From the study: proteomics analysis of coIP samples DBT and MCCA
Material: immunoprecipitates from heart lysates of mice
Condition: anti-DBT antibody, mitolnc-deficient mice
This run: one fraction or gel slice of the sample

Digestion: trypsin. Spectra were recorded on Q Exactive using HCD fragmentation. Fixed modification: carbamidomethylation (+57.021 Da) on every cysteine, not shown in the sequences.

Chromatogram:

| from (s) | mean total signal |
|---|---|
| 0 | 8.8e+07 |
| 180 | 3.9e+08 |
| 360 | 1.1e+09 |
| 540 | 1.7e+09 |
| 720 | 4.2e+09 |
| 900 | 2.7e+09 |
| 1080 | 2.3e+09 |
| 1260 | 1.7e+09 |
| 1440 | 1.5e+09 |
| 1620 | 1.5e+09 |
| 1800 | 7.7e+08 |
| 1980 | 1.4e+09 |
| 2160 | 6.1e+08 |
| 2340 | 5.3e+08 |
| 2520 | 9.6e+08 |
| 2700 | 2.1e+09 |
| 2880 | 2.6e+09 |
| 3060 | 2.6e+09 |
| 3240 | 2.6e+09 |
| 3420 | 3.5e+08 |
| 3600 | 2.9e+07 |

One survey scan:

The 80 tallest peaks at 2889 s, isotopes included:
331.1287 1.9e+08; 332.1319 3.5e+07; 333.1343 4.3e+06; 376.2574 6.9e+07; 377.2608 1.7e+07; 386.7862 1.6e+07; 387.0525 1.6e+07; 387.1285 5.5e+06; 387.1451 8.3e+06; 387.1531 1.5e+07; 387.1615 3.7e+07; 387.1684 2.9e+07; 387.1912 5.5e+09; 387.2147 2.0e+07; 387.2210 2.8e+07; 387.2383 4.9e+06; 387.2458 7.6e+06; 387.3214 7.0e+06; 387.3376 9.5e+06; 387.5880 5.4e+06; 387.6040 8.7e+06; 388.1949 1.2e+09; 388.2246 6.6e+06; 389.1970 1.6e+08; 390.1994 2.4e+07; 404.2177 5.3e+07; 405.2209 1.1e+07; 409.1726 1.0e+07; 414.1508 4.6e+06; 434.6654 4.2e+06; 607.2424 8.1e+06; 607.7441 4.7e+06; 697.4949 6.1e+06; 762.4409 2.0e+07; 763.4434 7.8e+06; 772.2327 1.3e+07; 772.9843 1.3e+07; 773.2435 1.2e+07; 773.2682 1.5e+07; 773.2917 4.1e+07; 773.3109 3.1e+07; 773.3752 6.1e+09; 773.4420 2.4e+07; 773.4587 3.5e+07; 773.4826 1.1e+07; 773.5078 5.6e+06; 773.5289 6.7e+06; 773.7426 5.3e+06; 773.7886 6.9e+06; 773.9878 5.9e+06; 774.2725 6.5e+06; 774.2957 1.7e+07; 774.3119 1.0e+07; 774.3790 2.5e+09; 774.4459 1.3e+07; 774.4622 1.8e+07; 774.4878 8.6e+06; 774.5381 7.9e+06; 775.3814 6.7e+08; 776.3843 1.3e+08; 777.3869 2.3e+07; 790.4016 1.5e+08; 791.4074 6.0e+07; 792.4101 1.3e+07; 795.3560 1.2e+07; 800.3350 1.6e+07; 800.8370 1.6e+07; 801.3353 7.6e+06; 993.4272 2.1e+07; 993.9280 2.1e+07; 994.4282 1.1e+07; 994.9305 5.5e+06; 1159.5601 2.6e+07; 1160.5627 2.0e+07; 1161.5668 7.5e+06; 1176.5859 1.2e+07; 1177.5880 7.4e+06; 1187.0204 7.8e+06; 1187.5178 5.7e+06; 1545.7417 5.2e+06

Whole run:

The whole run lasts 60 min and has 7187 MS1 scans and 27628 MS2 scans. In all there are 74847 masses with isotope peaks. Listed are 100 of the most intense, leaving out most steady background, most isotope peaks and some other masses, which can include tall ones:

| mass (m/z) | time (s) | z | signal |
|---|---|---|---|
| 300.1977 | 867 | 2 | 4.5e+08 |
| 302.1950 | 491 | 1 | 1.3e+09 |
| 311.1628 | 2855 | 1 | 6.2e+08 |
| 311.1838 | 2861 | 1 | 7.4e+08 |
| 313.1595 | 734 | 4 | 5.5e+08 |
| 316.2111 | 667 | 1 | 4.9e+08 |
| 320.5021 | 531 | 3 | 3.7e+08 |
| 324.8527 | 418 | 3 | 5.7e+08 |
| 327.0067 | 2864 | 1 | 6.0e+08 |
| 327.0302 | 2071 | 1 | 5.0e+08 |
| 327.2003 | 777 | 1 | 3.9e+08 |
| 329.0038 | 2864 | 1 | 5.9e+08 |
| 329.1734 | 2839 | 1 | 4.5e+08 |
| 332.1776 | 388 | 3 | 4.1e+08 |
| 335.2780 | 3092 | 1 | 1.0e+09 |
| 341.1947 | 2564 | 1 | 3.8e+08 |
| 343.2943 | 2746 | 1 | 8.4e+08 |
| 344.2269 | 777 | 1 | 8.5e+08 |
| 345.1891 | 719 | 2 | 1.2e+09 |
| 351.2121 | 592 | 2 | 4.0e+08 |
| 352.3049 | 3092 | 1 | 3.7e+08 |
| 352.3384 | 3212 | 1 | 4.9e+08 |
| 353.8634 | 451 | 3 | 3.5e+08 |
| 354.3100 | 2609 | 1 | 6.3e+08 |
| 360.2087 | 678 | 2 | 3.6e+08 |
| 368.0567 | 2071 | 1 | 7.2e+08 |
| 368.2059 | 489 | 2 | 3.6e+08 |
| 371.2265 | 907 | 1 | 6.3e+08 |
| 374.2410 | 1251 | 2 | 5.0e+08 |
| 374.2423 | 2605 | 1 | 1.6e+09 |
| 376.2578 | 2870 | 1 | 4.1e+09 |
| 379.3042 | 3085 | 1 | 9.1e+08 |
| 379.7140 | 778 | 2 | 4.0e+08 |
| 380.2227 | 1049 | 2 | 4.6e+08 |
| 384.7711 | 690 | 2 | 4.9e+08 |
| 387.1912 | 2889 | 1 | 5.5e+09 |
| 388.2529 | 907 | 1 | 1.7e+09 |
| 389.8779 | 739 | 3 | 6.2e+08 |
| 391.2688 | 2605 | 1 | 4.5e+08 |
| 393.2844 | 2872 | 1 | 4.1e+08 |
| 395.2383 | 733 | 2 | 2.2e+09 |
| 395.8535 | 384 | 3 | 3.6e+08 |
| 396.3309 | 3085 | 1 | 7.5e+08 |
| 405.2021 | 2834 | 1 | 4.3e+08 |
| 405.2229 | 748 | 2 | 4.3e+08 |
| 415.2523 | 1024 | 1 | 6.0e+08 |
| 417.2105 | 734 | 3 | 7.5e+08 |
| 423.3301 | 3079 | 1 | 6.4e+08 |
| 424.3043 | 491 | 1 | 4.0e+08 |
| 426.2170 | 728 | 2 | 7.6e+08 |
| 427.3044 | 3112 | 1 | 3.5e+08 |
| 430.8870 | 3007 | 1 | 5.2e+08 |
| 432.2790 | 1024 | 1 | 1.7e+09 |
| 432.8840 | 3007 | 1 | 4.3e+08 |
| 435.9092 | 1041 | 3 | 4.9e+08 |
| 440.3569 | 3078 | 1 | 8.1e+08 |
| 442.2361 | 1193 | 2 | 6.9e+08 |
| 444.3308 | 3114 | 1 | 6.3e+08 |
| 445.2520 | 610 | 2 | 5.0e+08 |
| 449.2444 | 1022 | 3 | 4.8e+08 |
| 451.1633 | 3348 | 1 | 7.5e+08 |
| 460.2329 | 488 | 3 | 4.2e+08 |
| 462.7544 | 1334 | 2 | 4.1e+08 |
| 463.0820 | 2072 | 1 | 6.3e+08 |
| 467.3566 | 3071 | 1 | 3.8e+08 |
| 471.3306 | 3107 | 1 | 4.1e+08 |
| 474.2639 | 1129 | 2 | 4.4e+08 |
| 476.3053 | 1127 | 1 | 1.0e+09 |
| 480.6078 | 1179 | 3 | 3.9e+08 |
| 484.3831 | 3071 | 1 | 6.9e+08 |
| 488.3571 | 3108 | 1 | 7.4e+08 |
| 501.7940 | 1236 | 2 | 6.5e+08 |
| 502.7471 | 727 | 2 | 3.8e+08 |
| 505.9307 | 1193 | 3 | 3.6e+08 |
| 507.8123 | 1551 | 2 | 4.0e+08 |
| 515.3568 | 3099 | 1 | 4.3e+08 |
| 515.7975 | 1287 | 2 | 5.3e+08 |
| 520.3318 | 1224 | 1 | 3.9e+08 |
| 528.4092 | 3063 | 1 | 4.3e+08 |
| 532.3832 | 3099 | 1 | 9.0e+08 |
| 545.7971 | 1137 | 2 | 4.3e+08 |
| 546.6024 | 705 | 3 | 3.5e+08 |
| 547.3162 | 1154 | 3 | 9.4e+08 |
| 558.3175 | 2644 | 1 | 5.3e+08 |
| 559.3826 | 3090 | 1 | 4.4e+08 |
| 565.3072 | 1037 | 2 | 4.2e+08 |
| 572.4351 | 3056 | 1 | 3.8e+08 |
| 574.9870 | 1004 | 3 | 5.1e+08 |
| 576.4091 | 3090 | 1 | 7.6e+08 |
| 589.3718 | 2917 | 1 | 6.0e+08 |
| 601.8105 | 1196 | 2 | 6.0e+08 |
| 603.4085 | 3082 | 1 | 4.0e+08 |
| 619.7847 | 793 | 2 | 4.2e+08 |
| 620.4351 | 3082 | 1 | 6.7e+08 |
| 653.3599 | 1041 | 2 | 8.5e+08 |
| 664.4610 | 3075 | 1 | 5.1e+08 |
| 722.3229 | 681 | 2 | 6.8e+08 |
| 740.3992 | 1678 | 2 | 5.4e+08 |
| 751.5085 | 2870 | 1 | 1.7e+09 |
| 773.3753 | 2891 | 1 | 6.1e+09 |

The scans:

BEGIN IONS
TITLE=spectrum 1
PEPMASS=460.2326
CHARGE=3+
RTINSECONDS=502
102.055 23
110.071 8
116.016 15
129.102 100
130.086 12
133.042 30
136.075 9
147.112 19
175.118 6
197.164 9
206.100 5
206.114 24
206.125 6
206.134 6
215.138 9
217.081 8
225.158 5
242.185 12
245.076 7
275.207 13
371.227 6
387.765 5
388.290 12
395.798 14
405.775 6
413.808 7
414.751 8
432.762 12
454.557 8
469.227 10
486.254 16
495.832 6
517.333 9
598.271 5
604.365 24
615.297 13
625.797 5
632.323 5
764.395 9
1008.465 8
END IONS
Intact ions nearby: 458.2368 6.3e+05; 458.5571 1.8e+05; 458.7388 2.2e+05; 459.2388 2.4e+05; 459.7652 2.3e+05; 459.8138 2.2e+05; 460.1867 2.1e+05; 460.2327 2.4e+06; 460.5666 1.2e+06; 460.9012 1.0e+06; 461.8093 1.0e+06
Top hit: KLEDECSELKK [almost certain, 99%]
Protein: Myosin-6 (Myh6, Q02566) (or a close relative)
Ion assignments:
147.112  y1
275.207  y2
388.290  y3
517.333  y4
604.365  y5
764.395  y6
1008.465  y8
625.797  y10(2+)
242.185  b2
371.227  b3
486.254  b4
615.297  b5
129.102  y1-H2O
130.086  y1-NH3
225.158  b2-NH3
469.227  b4-NH3
598.271  b5-NH3
454.557  parent-NH3(3+)
102.055  immonium E
133.042  immonium C(cam)

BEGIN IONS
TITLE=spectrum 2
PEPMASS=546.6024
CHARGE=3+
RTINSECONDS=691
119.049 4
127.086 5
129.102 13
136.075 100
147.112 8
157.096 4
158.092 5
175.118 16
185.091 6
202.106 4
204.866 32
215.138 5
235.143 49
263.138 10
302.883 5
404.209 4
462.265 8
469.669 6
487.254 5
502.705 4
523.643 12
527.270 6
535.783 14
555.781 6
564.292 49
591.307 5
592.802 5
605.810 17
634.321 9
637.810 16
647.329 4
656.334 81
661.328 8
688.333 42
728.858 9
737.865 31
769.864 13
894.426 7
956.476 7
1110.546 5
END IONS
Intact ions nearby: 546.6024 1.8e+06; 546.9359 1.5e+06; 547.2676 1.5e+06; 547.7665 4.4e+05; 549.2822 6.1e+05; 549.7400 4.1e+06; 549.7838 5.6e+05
Top hit: VYTM[+15.9949]GPPREELSSR [almost certain, 99%]
Ion assignments:
175.118  y1
462.265  y4
591.307  y5
487.254  y8(2+)
535.783  y9(2+)
564.292  y10(2+)
637.810  y11(2+)
688.333  y12(2+)
769.864  y13(2+)
263.138  b2
158.092  y1-NH3
956.476  y8-NH3
527.270  y9-NH3(2+)
1110.546  y10-NH3
555.781  y10-NH3(2+)
605.810  y11-CH4SO(2+)
656.334  y12-CH4SO(2+)
737.865  y13-CH4SO(2+)
235.143  a2
136.075  immonium Y

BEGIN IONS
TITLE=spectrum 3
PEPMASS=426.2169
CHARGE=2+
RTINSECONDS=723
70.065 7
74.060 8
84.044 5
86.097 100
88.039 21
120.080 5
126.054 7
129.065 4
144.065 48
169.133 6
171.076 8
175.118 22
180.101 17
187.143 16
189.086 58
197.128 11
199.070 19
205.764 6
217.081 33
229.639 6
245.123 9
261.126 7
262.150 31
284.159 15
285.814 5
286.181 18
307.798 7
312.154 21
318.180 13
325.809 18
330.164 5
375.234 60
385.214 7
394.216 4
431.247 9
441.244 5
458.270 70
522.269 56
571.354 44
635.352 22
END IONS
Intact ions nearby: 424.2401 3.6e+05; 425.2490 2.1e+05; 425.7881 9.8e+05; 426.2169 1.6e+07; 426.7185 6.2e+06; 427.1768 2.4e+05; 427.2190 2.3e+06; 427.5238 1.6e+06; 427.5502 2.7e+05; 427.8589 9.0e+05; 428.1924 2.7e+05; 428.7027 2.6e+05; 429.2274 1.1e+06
Top hit: DTLM[+15.9949]ISR [almost certain, 99%]
Ion assignments:
175.118  y1
262.150  y2
375.234  y3
522.269  y4
635.352  y5
318.180  y5(2+)
217.081  b2
330.164  b3
245.123  y2-NH3
458.270  y4-CH4SO
571.354  y5-CH4SO
286.181  y5-CH4SO(2+)
199.070  b2-H2O
312.154  b3-H2O
88.039  a1
189.086  a2
394.216  parent-CH4SO(2+)
261.126  int. LM[+15.9949]
74.060  immonium T
86.097  immonium L/I

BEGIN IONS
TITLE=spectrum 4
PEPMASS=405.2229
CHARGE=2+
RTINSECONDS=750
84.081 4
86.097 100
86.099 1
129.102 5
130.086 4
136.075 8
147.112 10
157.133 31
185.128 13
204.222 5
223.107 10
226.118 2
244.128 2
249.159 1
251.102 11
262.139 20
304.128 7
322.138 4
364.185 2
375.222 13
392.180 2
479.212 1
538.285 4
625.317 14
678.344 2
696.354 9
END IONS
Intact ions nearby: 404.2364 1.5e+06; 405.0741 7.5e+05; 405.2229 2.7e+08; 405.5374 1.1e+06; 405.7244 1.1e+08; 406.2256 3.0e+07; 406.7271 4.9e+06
Top hit: LASYLDK [almost certain, 99%]
Protein: Keratin, type I cytoskeletal 10 (KRT10, P13645, Homo sapiens) (or a close relative), a common contaminant
Ion assignments:
147.112  y1
262.139  y2
375.222  y3
538.285  y4
625.317  y5
696.354  y6
185.128  b2
129.102  y1-H2O
130.086  y1-NH3
244.128  y2-H2O
678.344  y6-H2O
157.133  a2
223.107  int. SY-CO
251.102  int. SY
304.128  int. ASY-H2O
322.138  int. ASY
364.185  int. SYL
392.180  int. YLD
479.212  int. SYLD
84.081  immonium K-NH3
86.097  immonium L/I
136.075  immonium Y

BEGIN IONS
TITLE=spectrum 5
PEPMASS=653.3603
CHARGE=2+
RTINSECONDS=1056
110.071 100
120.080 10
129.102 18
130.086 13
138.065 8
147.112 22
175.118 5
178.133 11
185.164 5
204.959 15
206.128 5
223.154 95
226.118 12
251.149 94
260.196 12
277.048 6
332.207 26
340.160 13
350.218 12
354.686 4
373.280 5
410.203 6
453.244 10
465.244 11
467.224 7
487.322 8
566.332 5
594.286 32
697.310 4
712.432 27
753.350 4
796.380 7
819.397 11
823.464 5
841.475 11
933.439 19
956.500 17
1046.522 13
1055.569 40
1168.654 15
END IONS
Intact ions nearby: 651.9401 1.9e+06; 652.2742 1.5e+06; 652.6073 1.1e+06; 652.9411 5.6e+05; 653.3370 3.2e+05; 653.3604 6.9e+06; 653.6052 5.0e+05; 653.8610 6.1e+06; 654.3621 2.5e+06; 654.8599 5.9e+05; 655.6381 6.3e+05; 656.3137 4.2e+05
Top hit: HLVDEPQNLIK [almost certain, 99%]
Protein: Albumin (ALB, P02769, Bos taurus), a common contaminant
Ion assignments:
147.112  y1
260.196  y2
373.280  y3
487.322  y4
712.432  y6
841.475  y7
956.500  y8
1055.569  y9
1168.654  y10
251.149  b2
350.218  b3
465.244  b4
594.286  b5
819.397  b7
410.203  b7(2+)
933.439  b8
467.224  b8(2+)
1046.522  b9
129.102  y1-H2O
130.086  y1-NH3
823.464  y7-H2O
332.207  b3-H2O
223.154  a2
226.118  int. PQ
340.160  int. PQN
453.244  int. PQNL
566.332  int. PQNLI
110.071  immonium H

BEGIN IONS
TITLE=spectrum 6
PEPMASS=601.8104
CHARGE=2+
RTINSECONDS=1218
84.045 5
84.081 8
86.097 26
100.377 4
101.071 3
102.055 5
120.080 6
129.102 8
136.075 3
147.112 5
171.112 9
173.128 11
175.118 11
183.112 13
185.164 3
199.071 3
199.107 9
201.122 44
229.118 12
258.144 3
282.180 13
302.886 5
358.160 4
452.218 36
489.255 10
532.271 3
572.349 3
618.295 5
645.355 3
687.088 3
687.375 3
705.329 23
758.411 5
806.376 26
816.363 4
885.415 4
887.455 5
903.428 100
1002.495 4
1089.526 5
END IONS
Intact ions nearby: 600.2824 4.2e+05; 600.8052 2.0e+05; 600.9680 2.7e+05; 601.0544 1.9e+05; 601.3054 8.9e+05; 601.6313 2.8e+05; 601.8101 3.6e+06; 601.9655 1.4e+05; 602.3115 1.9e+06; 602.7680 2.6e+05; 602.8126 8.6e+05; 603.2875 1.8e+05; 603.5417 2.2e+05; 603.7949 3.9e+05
Top hit: LSVPTSEWQR [almost certain, 99%]
Ion assignments:
175.118  y1
489.255  y3
618.295  y4
705.329  y5
806.376  y6
903.428  y7
452.218  y7(2+)
1002.495  y8
1089.526  y9
201.122  b2
885.415  y7-H2O
183.112  b2-H2O
282.180  b3-H2O
173.128  a2
171.112  int. PT-CO
199.107  int. PT
84.045  immonium E-H2O
86.097  immonium L/I
101.071  immonium Q
102.055  immonium E

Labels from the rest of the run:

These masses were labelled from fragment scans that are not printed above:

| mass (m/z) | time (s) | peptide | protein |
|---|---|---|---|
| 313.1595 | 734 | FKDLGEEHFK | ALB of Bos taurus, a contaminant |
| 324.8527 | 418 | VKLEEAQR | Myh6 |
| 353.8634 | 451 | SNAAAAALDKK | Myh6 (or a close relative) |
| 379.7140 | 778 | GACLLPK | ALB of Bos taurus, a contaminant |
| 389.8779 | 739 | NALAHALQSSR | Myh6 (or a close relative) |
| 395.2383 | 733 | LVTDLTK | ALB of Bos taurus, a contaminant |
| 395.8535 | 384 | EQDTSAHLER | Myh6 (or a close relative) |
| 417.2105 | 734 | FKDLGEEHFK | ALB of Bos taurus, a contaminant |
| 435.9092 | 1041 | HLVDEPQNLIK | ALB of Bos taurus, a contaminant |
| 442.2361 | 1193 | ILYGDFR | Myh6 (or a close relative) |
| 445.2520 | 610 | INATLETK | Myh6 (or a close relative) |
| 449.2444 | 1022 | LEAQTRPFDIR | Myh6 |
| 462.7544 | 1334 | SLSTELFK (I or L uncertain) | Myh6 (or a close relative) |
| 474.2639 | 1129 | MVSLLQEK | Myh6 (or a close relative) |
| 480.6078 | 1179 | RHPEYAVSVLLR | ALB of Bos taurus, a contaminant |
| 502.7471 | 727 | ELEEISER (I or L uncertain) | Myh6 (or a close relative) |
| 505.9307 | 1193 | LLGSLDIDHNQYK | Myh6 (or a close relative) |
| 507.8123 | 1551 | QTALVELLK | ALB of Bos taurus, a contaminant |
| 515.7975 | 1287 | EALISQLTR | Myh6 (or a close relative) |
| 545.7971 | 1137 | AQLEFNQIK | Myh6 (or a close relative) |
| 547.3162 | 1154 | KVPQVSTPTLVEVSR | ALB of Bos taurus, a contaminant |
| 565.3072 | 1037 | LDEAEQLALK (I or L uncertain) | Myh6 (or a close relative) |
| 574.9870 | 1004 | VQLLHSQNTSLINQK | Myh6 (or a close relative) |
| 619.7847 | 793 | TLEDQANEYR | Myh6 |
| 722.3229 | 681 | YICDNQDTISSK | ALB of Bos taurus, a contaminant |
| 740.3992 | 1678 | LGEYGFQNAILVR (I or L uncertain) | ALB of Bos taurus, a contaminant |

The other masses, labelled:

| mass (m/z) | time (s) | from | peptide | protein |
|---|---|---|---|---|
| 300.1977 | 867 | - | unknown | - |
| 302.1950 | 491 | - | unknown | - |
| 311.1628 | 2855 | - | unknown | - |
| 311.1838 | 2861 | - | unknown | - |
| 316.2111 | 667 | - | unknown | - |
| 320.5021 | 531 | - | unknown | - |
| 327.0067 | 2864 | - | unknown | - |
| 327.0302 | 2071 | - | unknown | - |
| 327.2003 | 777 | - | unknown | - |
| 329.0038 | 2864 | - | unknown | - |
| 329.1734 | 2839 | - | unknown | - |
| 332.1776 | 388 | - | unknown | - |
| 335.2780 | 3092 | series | probably a PEG-type polymer or detergent, one of a series with steps of C2H4O | - |
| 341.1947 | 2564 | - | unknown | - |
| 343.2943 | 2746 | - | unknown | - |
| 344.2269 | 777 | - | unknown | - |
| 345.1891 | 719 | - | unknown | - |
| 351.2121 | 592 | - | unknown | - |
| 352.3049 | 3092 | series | probably a PEG-type polymer or detergent, one of a series with steps of C2H4O | - |
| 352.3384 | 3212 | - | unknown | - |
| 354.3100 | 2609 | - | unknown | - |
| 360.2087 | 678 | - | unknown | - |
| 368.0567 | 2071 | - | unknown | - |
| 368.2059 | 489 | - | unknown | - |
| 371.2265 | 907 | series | probably a PEG-type polymer or detergent, one of a series with steps of C2H4O | - |
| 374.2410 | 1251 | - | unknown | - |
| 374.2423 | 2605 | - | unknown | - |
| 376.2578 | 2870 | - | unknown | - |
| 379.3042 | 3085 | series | probably a PEG-type polymer or detergent, one of a series with steps of C2H4O | - |
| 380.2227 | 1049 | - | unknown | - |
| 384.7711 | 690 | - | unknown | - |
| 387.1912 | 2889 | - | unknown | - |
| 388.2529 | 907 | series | probably a PEG-type polymer or detergent, one of a series with steps of C2H4O | - |
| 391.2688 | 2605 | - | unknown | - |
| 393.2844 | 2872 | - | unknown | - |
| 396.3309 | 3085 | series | probably a PEG-type polymer or detergent, one of a series with steps of C2H4O | - |
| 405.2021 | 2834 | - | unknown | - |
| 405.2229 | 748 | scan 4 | LASYLDK | KRT10 of Homo sapiens (or a close relative), a contaminant |
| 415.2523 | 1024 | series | probably a PEG-type polymer or detergent, one of a series with steps of C2H4O | - |
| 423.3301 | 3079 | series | probably a PEG-type polymer or detergent, one of a series with steps of C2H4O | - |
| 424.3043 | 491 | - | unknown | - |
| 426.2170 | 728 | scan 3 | DTLM[+15.9949]ISR | - |
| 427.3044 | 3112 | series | probably a PEG-type polymer or detergent, one of a series with steps of C2H4O | - |
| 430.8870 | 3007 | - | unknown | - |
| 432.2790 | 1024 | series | probably a PEG-type polymer or detergent, one of a series with steps of C2H4O | - |
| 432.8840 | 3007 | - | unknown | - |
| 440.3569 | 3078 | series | probably a PEG-type polymer or detergent, one of a series with steps of C2H4O | - |
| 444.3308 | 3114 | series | probably a PEG-type polymer or detergent, one of a series with steps of C2H4O | - |
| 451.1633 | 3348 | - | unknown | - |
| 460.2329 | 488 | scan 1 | KLEDECSELKK | Myh6 (or a close relative) |
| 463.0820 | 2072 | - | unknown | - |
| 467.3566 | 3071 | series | probably a PEG-type polymer or detergent, one of a series with steps of C2H4O | - |
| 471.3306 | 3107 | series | probably a PEG-type polymer or detergent, one of a series with steps of C2H4O | - |
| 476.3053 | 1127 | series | probably a PEG-type polymer or detergent, one of a series with steps of C2H4O | - |
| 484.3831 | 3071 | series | probably a PEG-type polymer or detergent, one of a series with steps of C2H4O | - |
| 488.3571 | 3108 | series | probably a PEG-type polymer or detergent, one of a series with steps of C2H4O | - |
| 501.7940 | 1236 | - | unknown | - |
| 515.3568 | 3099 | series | probably a PEG-type polymer or detergent, one of a series with steps of C2H4O | - |
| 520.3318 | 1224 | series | probably a PEG-type polymer or detergent, one of a series with steps of C2H4O | - |
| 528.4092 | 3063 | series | probably a PEG-type polymer or detergent, one of a series with steps of C2H4O | - |
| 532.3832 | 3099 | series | probably a PEG-type polymer or detergent, one of a series with steps of C2H4O | - |
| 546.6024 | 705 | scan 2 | VYTM[+15.9949]GPPREELSSR | - |
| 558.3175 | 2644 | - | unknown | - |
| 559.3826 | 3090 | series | probably a PEG-type polymer or detergent, one of a series with steps of C2H4O | - |
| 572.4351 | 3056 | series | probably a PEG-type polymer or detergent, one of a series with steps of C2H4O | - |
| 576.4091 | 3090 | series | probably a PEG-type polymer or detergent, one of a series with steps of C2H4O | - |
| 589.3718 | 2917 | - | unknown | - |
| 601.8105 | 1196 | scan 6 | LSVPTSEWQR | - |
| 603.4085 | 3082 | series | probably a PEG-type polymer or detergent, one of a series with steps of C2H4O | - |
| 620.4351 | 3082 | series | probably a PEG-type polymer or detergent, one of a series with steps of C2H4O | - |
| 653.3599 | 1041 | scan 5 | HLVDEPQNLIK | ALB of Bos taurus, a contaminant |
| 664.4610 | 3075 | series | probably a PEG-type polymer or detergent, one of a series with steps of C2H4O | - |
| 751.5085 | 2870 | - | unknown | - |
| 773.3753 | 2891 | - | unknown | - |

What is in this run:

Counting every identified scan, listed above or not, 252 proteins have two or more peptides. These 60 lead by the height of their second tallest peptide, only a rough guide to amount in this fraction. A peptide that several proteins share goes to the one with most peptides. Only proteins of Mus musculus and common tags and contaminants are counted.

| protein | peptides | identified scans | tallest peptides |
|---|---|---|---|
| Albumin (ALB, P02769, Bos taurus), a common contaminant | 93 | 447 | 2.2e+09 1.3e+09 1.3e+09 |
| Myosin-6 (Myh6, Q02566) | 224 | 1064 | 6.9e+08 6.2e+08 5.7e+08 |
| Keratin, type I cytoskeletal 10 (KRT10, P13645, Homo sapiens), a common contaminant | 42 | 110 | 4.3e+08 3.1e+08 2.2e+08 |
| Keratin, type II cytoskeletal 1 (KRT1, P04264, Homo sapiens), a common contaminant | 47 | 138 | 2.7e+08 2.7e+08 2.4e+08 |
| ATP-dependent RNA helicase A (Dhx9, O70133) | 71 | 197 | 1.5e+08 1.5e+08 1.4e+08 |
| Lipoamide acyltransferase component of branched-chain alpha-keto acid dehydrogenase complex, mitochondrial (Dbt, P53395) | 27 | 91 | 1.1e+08 9.8e+07 7.8e+07 |
| ADP/ATP translocase 1 (Slc25a4, P48962) | 24 | 46 | 1.4e+08 9.7e+07 6.1e+07 |
| Keratin, type II cytoskeletal 2 epidermal (KRT2, P35908, Homo sapiens), a common contaminant | 37 | 69 | 1.2e+08 8.3e+07 6.6e+07 |
| ATP synthase F(1) complex subunit alpha, mitochondrial (Atp5f1a, Q03265) | 31 | 57 | 8.8e+07 8.0e+07 6.5e+07 |
| Trypsin (P00761, Sus scrofa), a common contaminant | 10 | 60 | 4.2e+09 7.3e+07 2.0e+07 |
| Myosin-9 (Myh9, Q8VDD5) | 131 | 268 | 1.1e+08 6.2e+07 6.1e+07 |
| Sarcoplasmic/endoplasmic reticulum calcium ATPase 2 (Atp2a2, O55143) | 50 | 121 | 5.3e+07 5.3e+07 4.7e+07 |
| Glycogen debranching enzyme (Agl, F8VPN4) | 88 | 155 | 5.3e+07 5.2e+07 5.1e+07 |
| Keratin, type I cytoskeletal 9 (KRT9, P35527, Homo sapiens), a common contaminant | 32 | 62 | 9.7e+07 4.8e+07 3.7e+07 |
| Titin (Ttn, A2ASS6) | 298 | 310 | 4.5e+08 4.5e+07 1.7e+07 |
| Myosin-11 (Myh11, O08638) | 105 | 189 | 4.5e+07 4.3e+07 4.2e+07 |
| Isocitrate dehydrogenase [NADP], mitochondrial (Idh2, P54071) | 21 | 38 | 3.5e+07 2.8e+07 2.8e+07 |
| Keratin, type II cytoskeletal 5 (KRT5, P13647, Homo sapiens), a common contaminant | 25 | 33 | 2.6e+07 2.5e+07 1.8e+07 |
| Myosin-binding protein C, cardiac-type (Mybpc3, O70468) | 53 | 73 | 3.6e+07 2.3e+07 1.9e+07 |
| Actin, alpha cardiac muscle 1 (Actc1, P68033) (or a close relative) | 13 | 20 | 2.7e+07 2.3e+07 2.0e+07 |
| ATP synthase F(1) complex catalytic subunit beta, mitochondrial (Atp5f1b, P56480) | 22 | 42 | 2.9e+07 2.2e+07 1.6e+07 |
| Albumin (ALB, P02768, Homo sapiens), a common contaminant | 7 | 11 | 2.1e+07 2.1e+07 1.6e+07 |
| Myomesin 2 (Myom2, Q14BI5) | 60 | 79 | 1.9e+07 1.9e+07 1.4e+07 |
| Heterogeneous nuclear ribonucleoprotein U (Hnrnpu, Q8VEK3) | 19 | 27 | 2.3e+07 1.8e+07 1.5e+07 |
| Myomesin-1 (Myom1, Q62234) | 64 | 81 | 1.7e+07 1.7e+07 1.6e+07 |
| Keratin, type I cytoskeletal 14 (KRT14, P02533, Homo sapiens), a common contaminant | 22 | 33 | 1.7e+07 1.7e+07 1.7e+07 |
| Trifunctional enzyme subunit alpha, mitochondrial (Hadha, Q8BMS1) | 23 | 30 | 1.9e+07 1.6e+07 1.5e+07 |
| 3-ketoacyl-CoA thiolase, mitochondrial (Acaa2, Q8BWT1) | 13 | 20 | 1.5e+07 1.3e+07 1.3e+07 |
| Hemoglobin subunit beta-1 (Hbb-b1, P02088) | 10 | 13 | 1.5e+07 1.3e+07 8.3e+06 |
| Medium-chain specific acyl-CoA dehydrogenase, mitochondrial (Acadm, P45952) | 11 | 12 | 1.5e+07 1.3e+07 9.4e+06 |
| Heterogeneous nuclear ribonucleoprotein L (Hnrnpl, Q8R081) | 17 | 24 | 1.5e+07 1.2e+07 8.8e+06 |
| Sarcalumenin (Srl, Q7TQ48) | 13 | 21 | 1.6e+07 1.2e+07 3.4e+06 |
| Collagen, type VI, alpha 3 (Col6a3, J3QQ16) | 65 | 81 | 1.2e+07 1.0e+07 9.8e+06 |
| Alpha-1-antiproteinase (SERPINA1, P34955, Bos taurus), a common contaminant | 11 | 13 | 1.1e+07 1.0e+07 8.8e+06 |
| Hemoglobin subunit alpha (Hba, P01942) | 7 | 9 | 1.4e+07 1.0e+07 8.3e+06 |
| von Willebrand factor A domain-containing protein 8 (Vwa8, Q8CC88) | 55 | 61 | 1.7e+07 9.8e+06 8.2e+06 |
| Glycogen phosphorylase, brain form (Pygb, Q8CI94) | 24 | 27 | 1.4e+07 9.4e+06 8.7e+06 |
| Glyceraldehyde-3-phosphate dehydrogenase (Gapdh, P16858) | 11 | 20 | 1.4e+07 9.4e+06 8.3e+06 |
| Carnitine O-palmitoyltransferase 1, muscle isoform (Cpt1b, Q924X2) | 19 | 30 | 9.2e+06 9.0e+06 6.2e+06 |
| Constitutive coactivator of PPAR-gamma-like protein 1 (FAM120A, Q6A0A9) | 24 | 28 | 9.0e+06 8.9e+06 5.6e+06 |
| Stress-70 protein, mitochondrial (Hspa9, P38647) | 23 | 27 | 1.1e+07 8.5e+06 8.4e+06 |
| Pyruvate carboxylase, mitochondrial (Pc, Q05920) | 31 | 39 | 8.9e+06 8.0e+06 7.9e+06 |
| Serotransferrin (TF, Q29443, Bos taurus), a common contaminant | 22 | 25 | 1.1e+07 7.9e+06 5.4e+06 |
| Nebulette (Nebl, B7ZCI2) | 34 | 43 | 1.1e+07 7.8e+06 7.5e+06 |
| Solute carrier family 25 member 3 (Slc25a3, Q8VEM8) | 6 | 7 | 9.5e+06 7.5e+06 4.3e+06 |
| Ubiquitin-ribosomal protein eS31 fusion protein (Rps27a, P62983) (or a close relative) | 3 | 4 | 9.6e+06 7.4e+06 4.8e+06 |
| Heat shock protein 75 kDa, mitochondrial (Trap1, Q9CQN1) | 17 | 22 | 7.6e+06 7.2e+06 5.5e+06 |
| Regulator of nonsense transcripts 1 (Upf1, Q9EPU0) | 27 | 34 | 8.7e+06 7.1e+06 6.7e+06 |
| ATP-dependent 6-phosphofructokinase, muscle type (Pfkm, P47857) | 18 | 21 | 8.6e+06 7.1e+06 5.5e+06 |
| Acetyl-CoA acetyltransferase, mitochondrial (Acat1, Q8QZT1) | 10 | 10 | 7.5e+06 6.9e+06 2.9e+06 |
| Collagen alpha-2(VI) chain (Col6a2, Q02788) | 10 | 11 | 7.2e+06 6.7e+06 6.7e+06 |
| SEC24 homolog C, COPII coat complex component (Sec24c, G3X972) | 15 | 17 | 8.3e+06 6.6e+06 4.5e+06 |
| Trifunctional enzyme subunit beta, mitochondrial (Hadhb, Q99JY0) | 10 | 12 | 8.0e+06 6.5e+06 3.8e+06 |
| Glycogen phosphorylase, muscle form (Pygm, Q9WUB3) | 24 | 31 | 8.6e+06 6.4e+06 6.2e+06 |
| ATP synthase F(1) complex subunit gamma, mitochondrial (Atp5f1c, Q91VR2) | 8 | 10 | 6.7e+06 6.2e+06 4.9e+06 |
| Thrombospondin-1 (Thbs1, P35441) | 16 | 19 | 7.3e+06 5.9e+06 5.9e+06 |
| Leucine-rich PPR motif-containing protein, mitochondrial (Lrpprc, Q6PB66) | 44 | 50 | 6.9e+06 5.5e+06 5.4e+06 |
| Very long-chain specific acyl-CoA dehydrogenase, mitochondrial (Acadvl, P50544) | 22 | 30 | 9.3e+06 5.5e+06 4.7e+06 |
| Collagen alpha-1(VI) chain (Col6a1, Q04857) | 11 | 15 | 8.3e+06 5.5e+06 5.4e+06 |
| Dihydrolipoyl dehydrogenase, mitochondrial (Dld, O08749) | 10 | 11 | 6.0e+06 5.5e+06 4.6e+06 |

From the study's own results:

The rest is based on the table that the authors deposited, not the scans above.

Proteins co-immunoprecipitated with DBT from hearts of mitolnc-deficient mice

Mitolnc is a nuclear-encoded long non-coding RNA found in heart mitochondria, where it binds the branched-chain ketoacid dehydrogenase (BCKDH) complex and raises its activity. DBT, the lipoamide acyltransferase core of BCKDH, was immunoprecipitated from heart lysates of mice lacking mitolnc and compared with a control IgG precipitation. This tests whether the complex still assembles without the RNA.

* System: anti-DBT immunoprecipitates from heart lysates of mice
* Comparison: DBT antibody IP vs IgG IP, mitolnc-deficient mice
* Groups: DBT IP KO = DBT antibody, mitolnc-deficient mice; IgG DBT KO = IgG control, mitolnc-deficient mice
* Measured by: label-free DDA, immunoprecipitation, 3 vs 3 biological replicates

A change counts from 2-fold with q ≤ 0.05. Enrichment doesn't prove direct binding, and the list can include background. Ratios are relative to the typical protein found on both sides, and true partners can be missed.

Of 828 proteins compared, 6 were enriched.

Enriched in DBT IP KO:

| gene | name | factor | consistent replicates |
| --- | --- | --- | --- |
| Dbt | Lipoamide acyltransferase component of branched-chain alpha-keto acid dehydrogenase complex, mitochondrial | 850× | 3/3 |
| Bckdhb | 2-oxoisovalerate dehydrogenase subunit beta, mitochondrial | 17× | 3/3 |
| Bckdha | 2-oxoisovalerate dehydrogenase subunit alpha, mitochondrial | 17× | 3/3 |
| Trap1 | Heat shock protein 75 kDa, mitochondrial | 6.8× | 3/3 |
| Bckdk | Branched-chain alpha-ketoacid dehydrogenase kinase | 6.1× | 3/3 |

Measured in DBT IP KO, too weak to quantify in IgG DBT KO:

| gene | description | replicates detected |
| --- | --- | --- |
| Ubr5 | E3 ubiquitin-protein ligase UBR5 | 3/3 |

Both E1 subunits, BCKDHA and BCKDHB, and the regulatory kinase BCKDK are enriched together with DBT, so the core of the BCKDH complex still co-purifies in the absence of mitolnc. The mitochondrial chaperone TRAP1 is also enriched.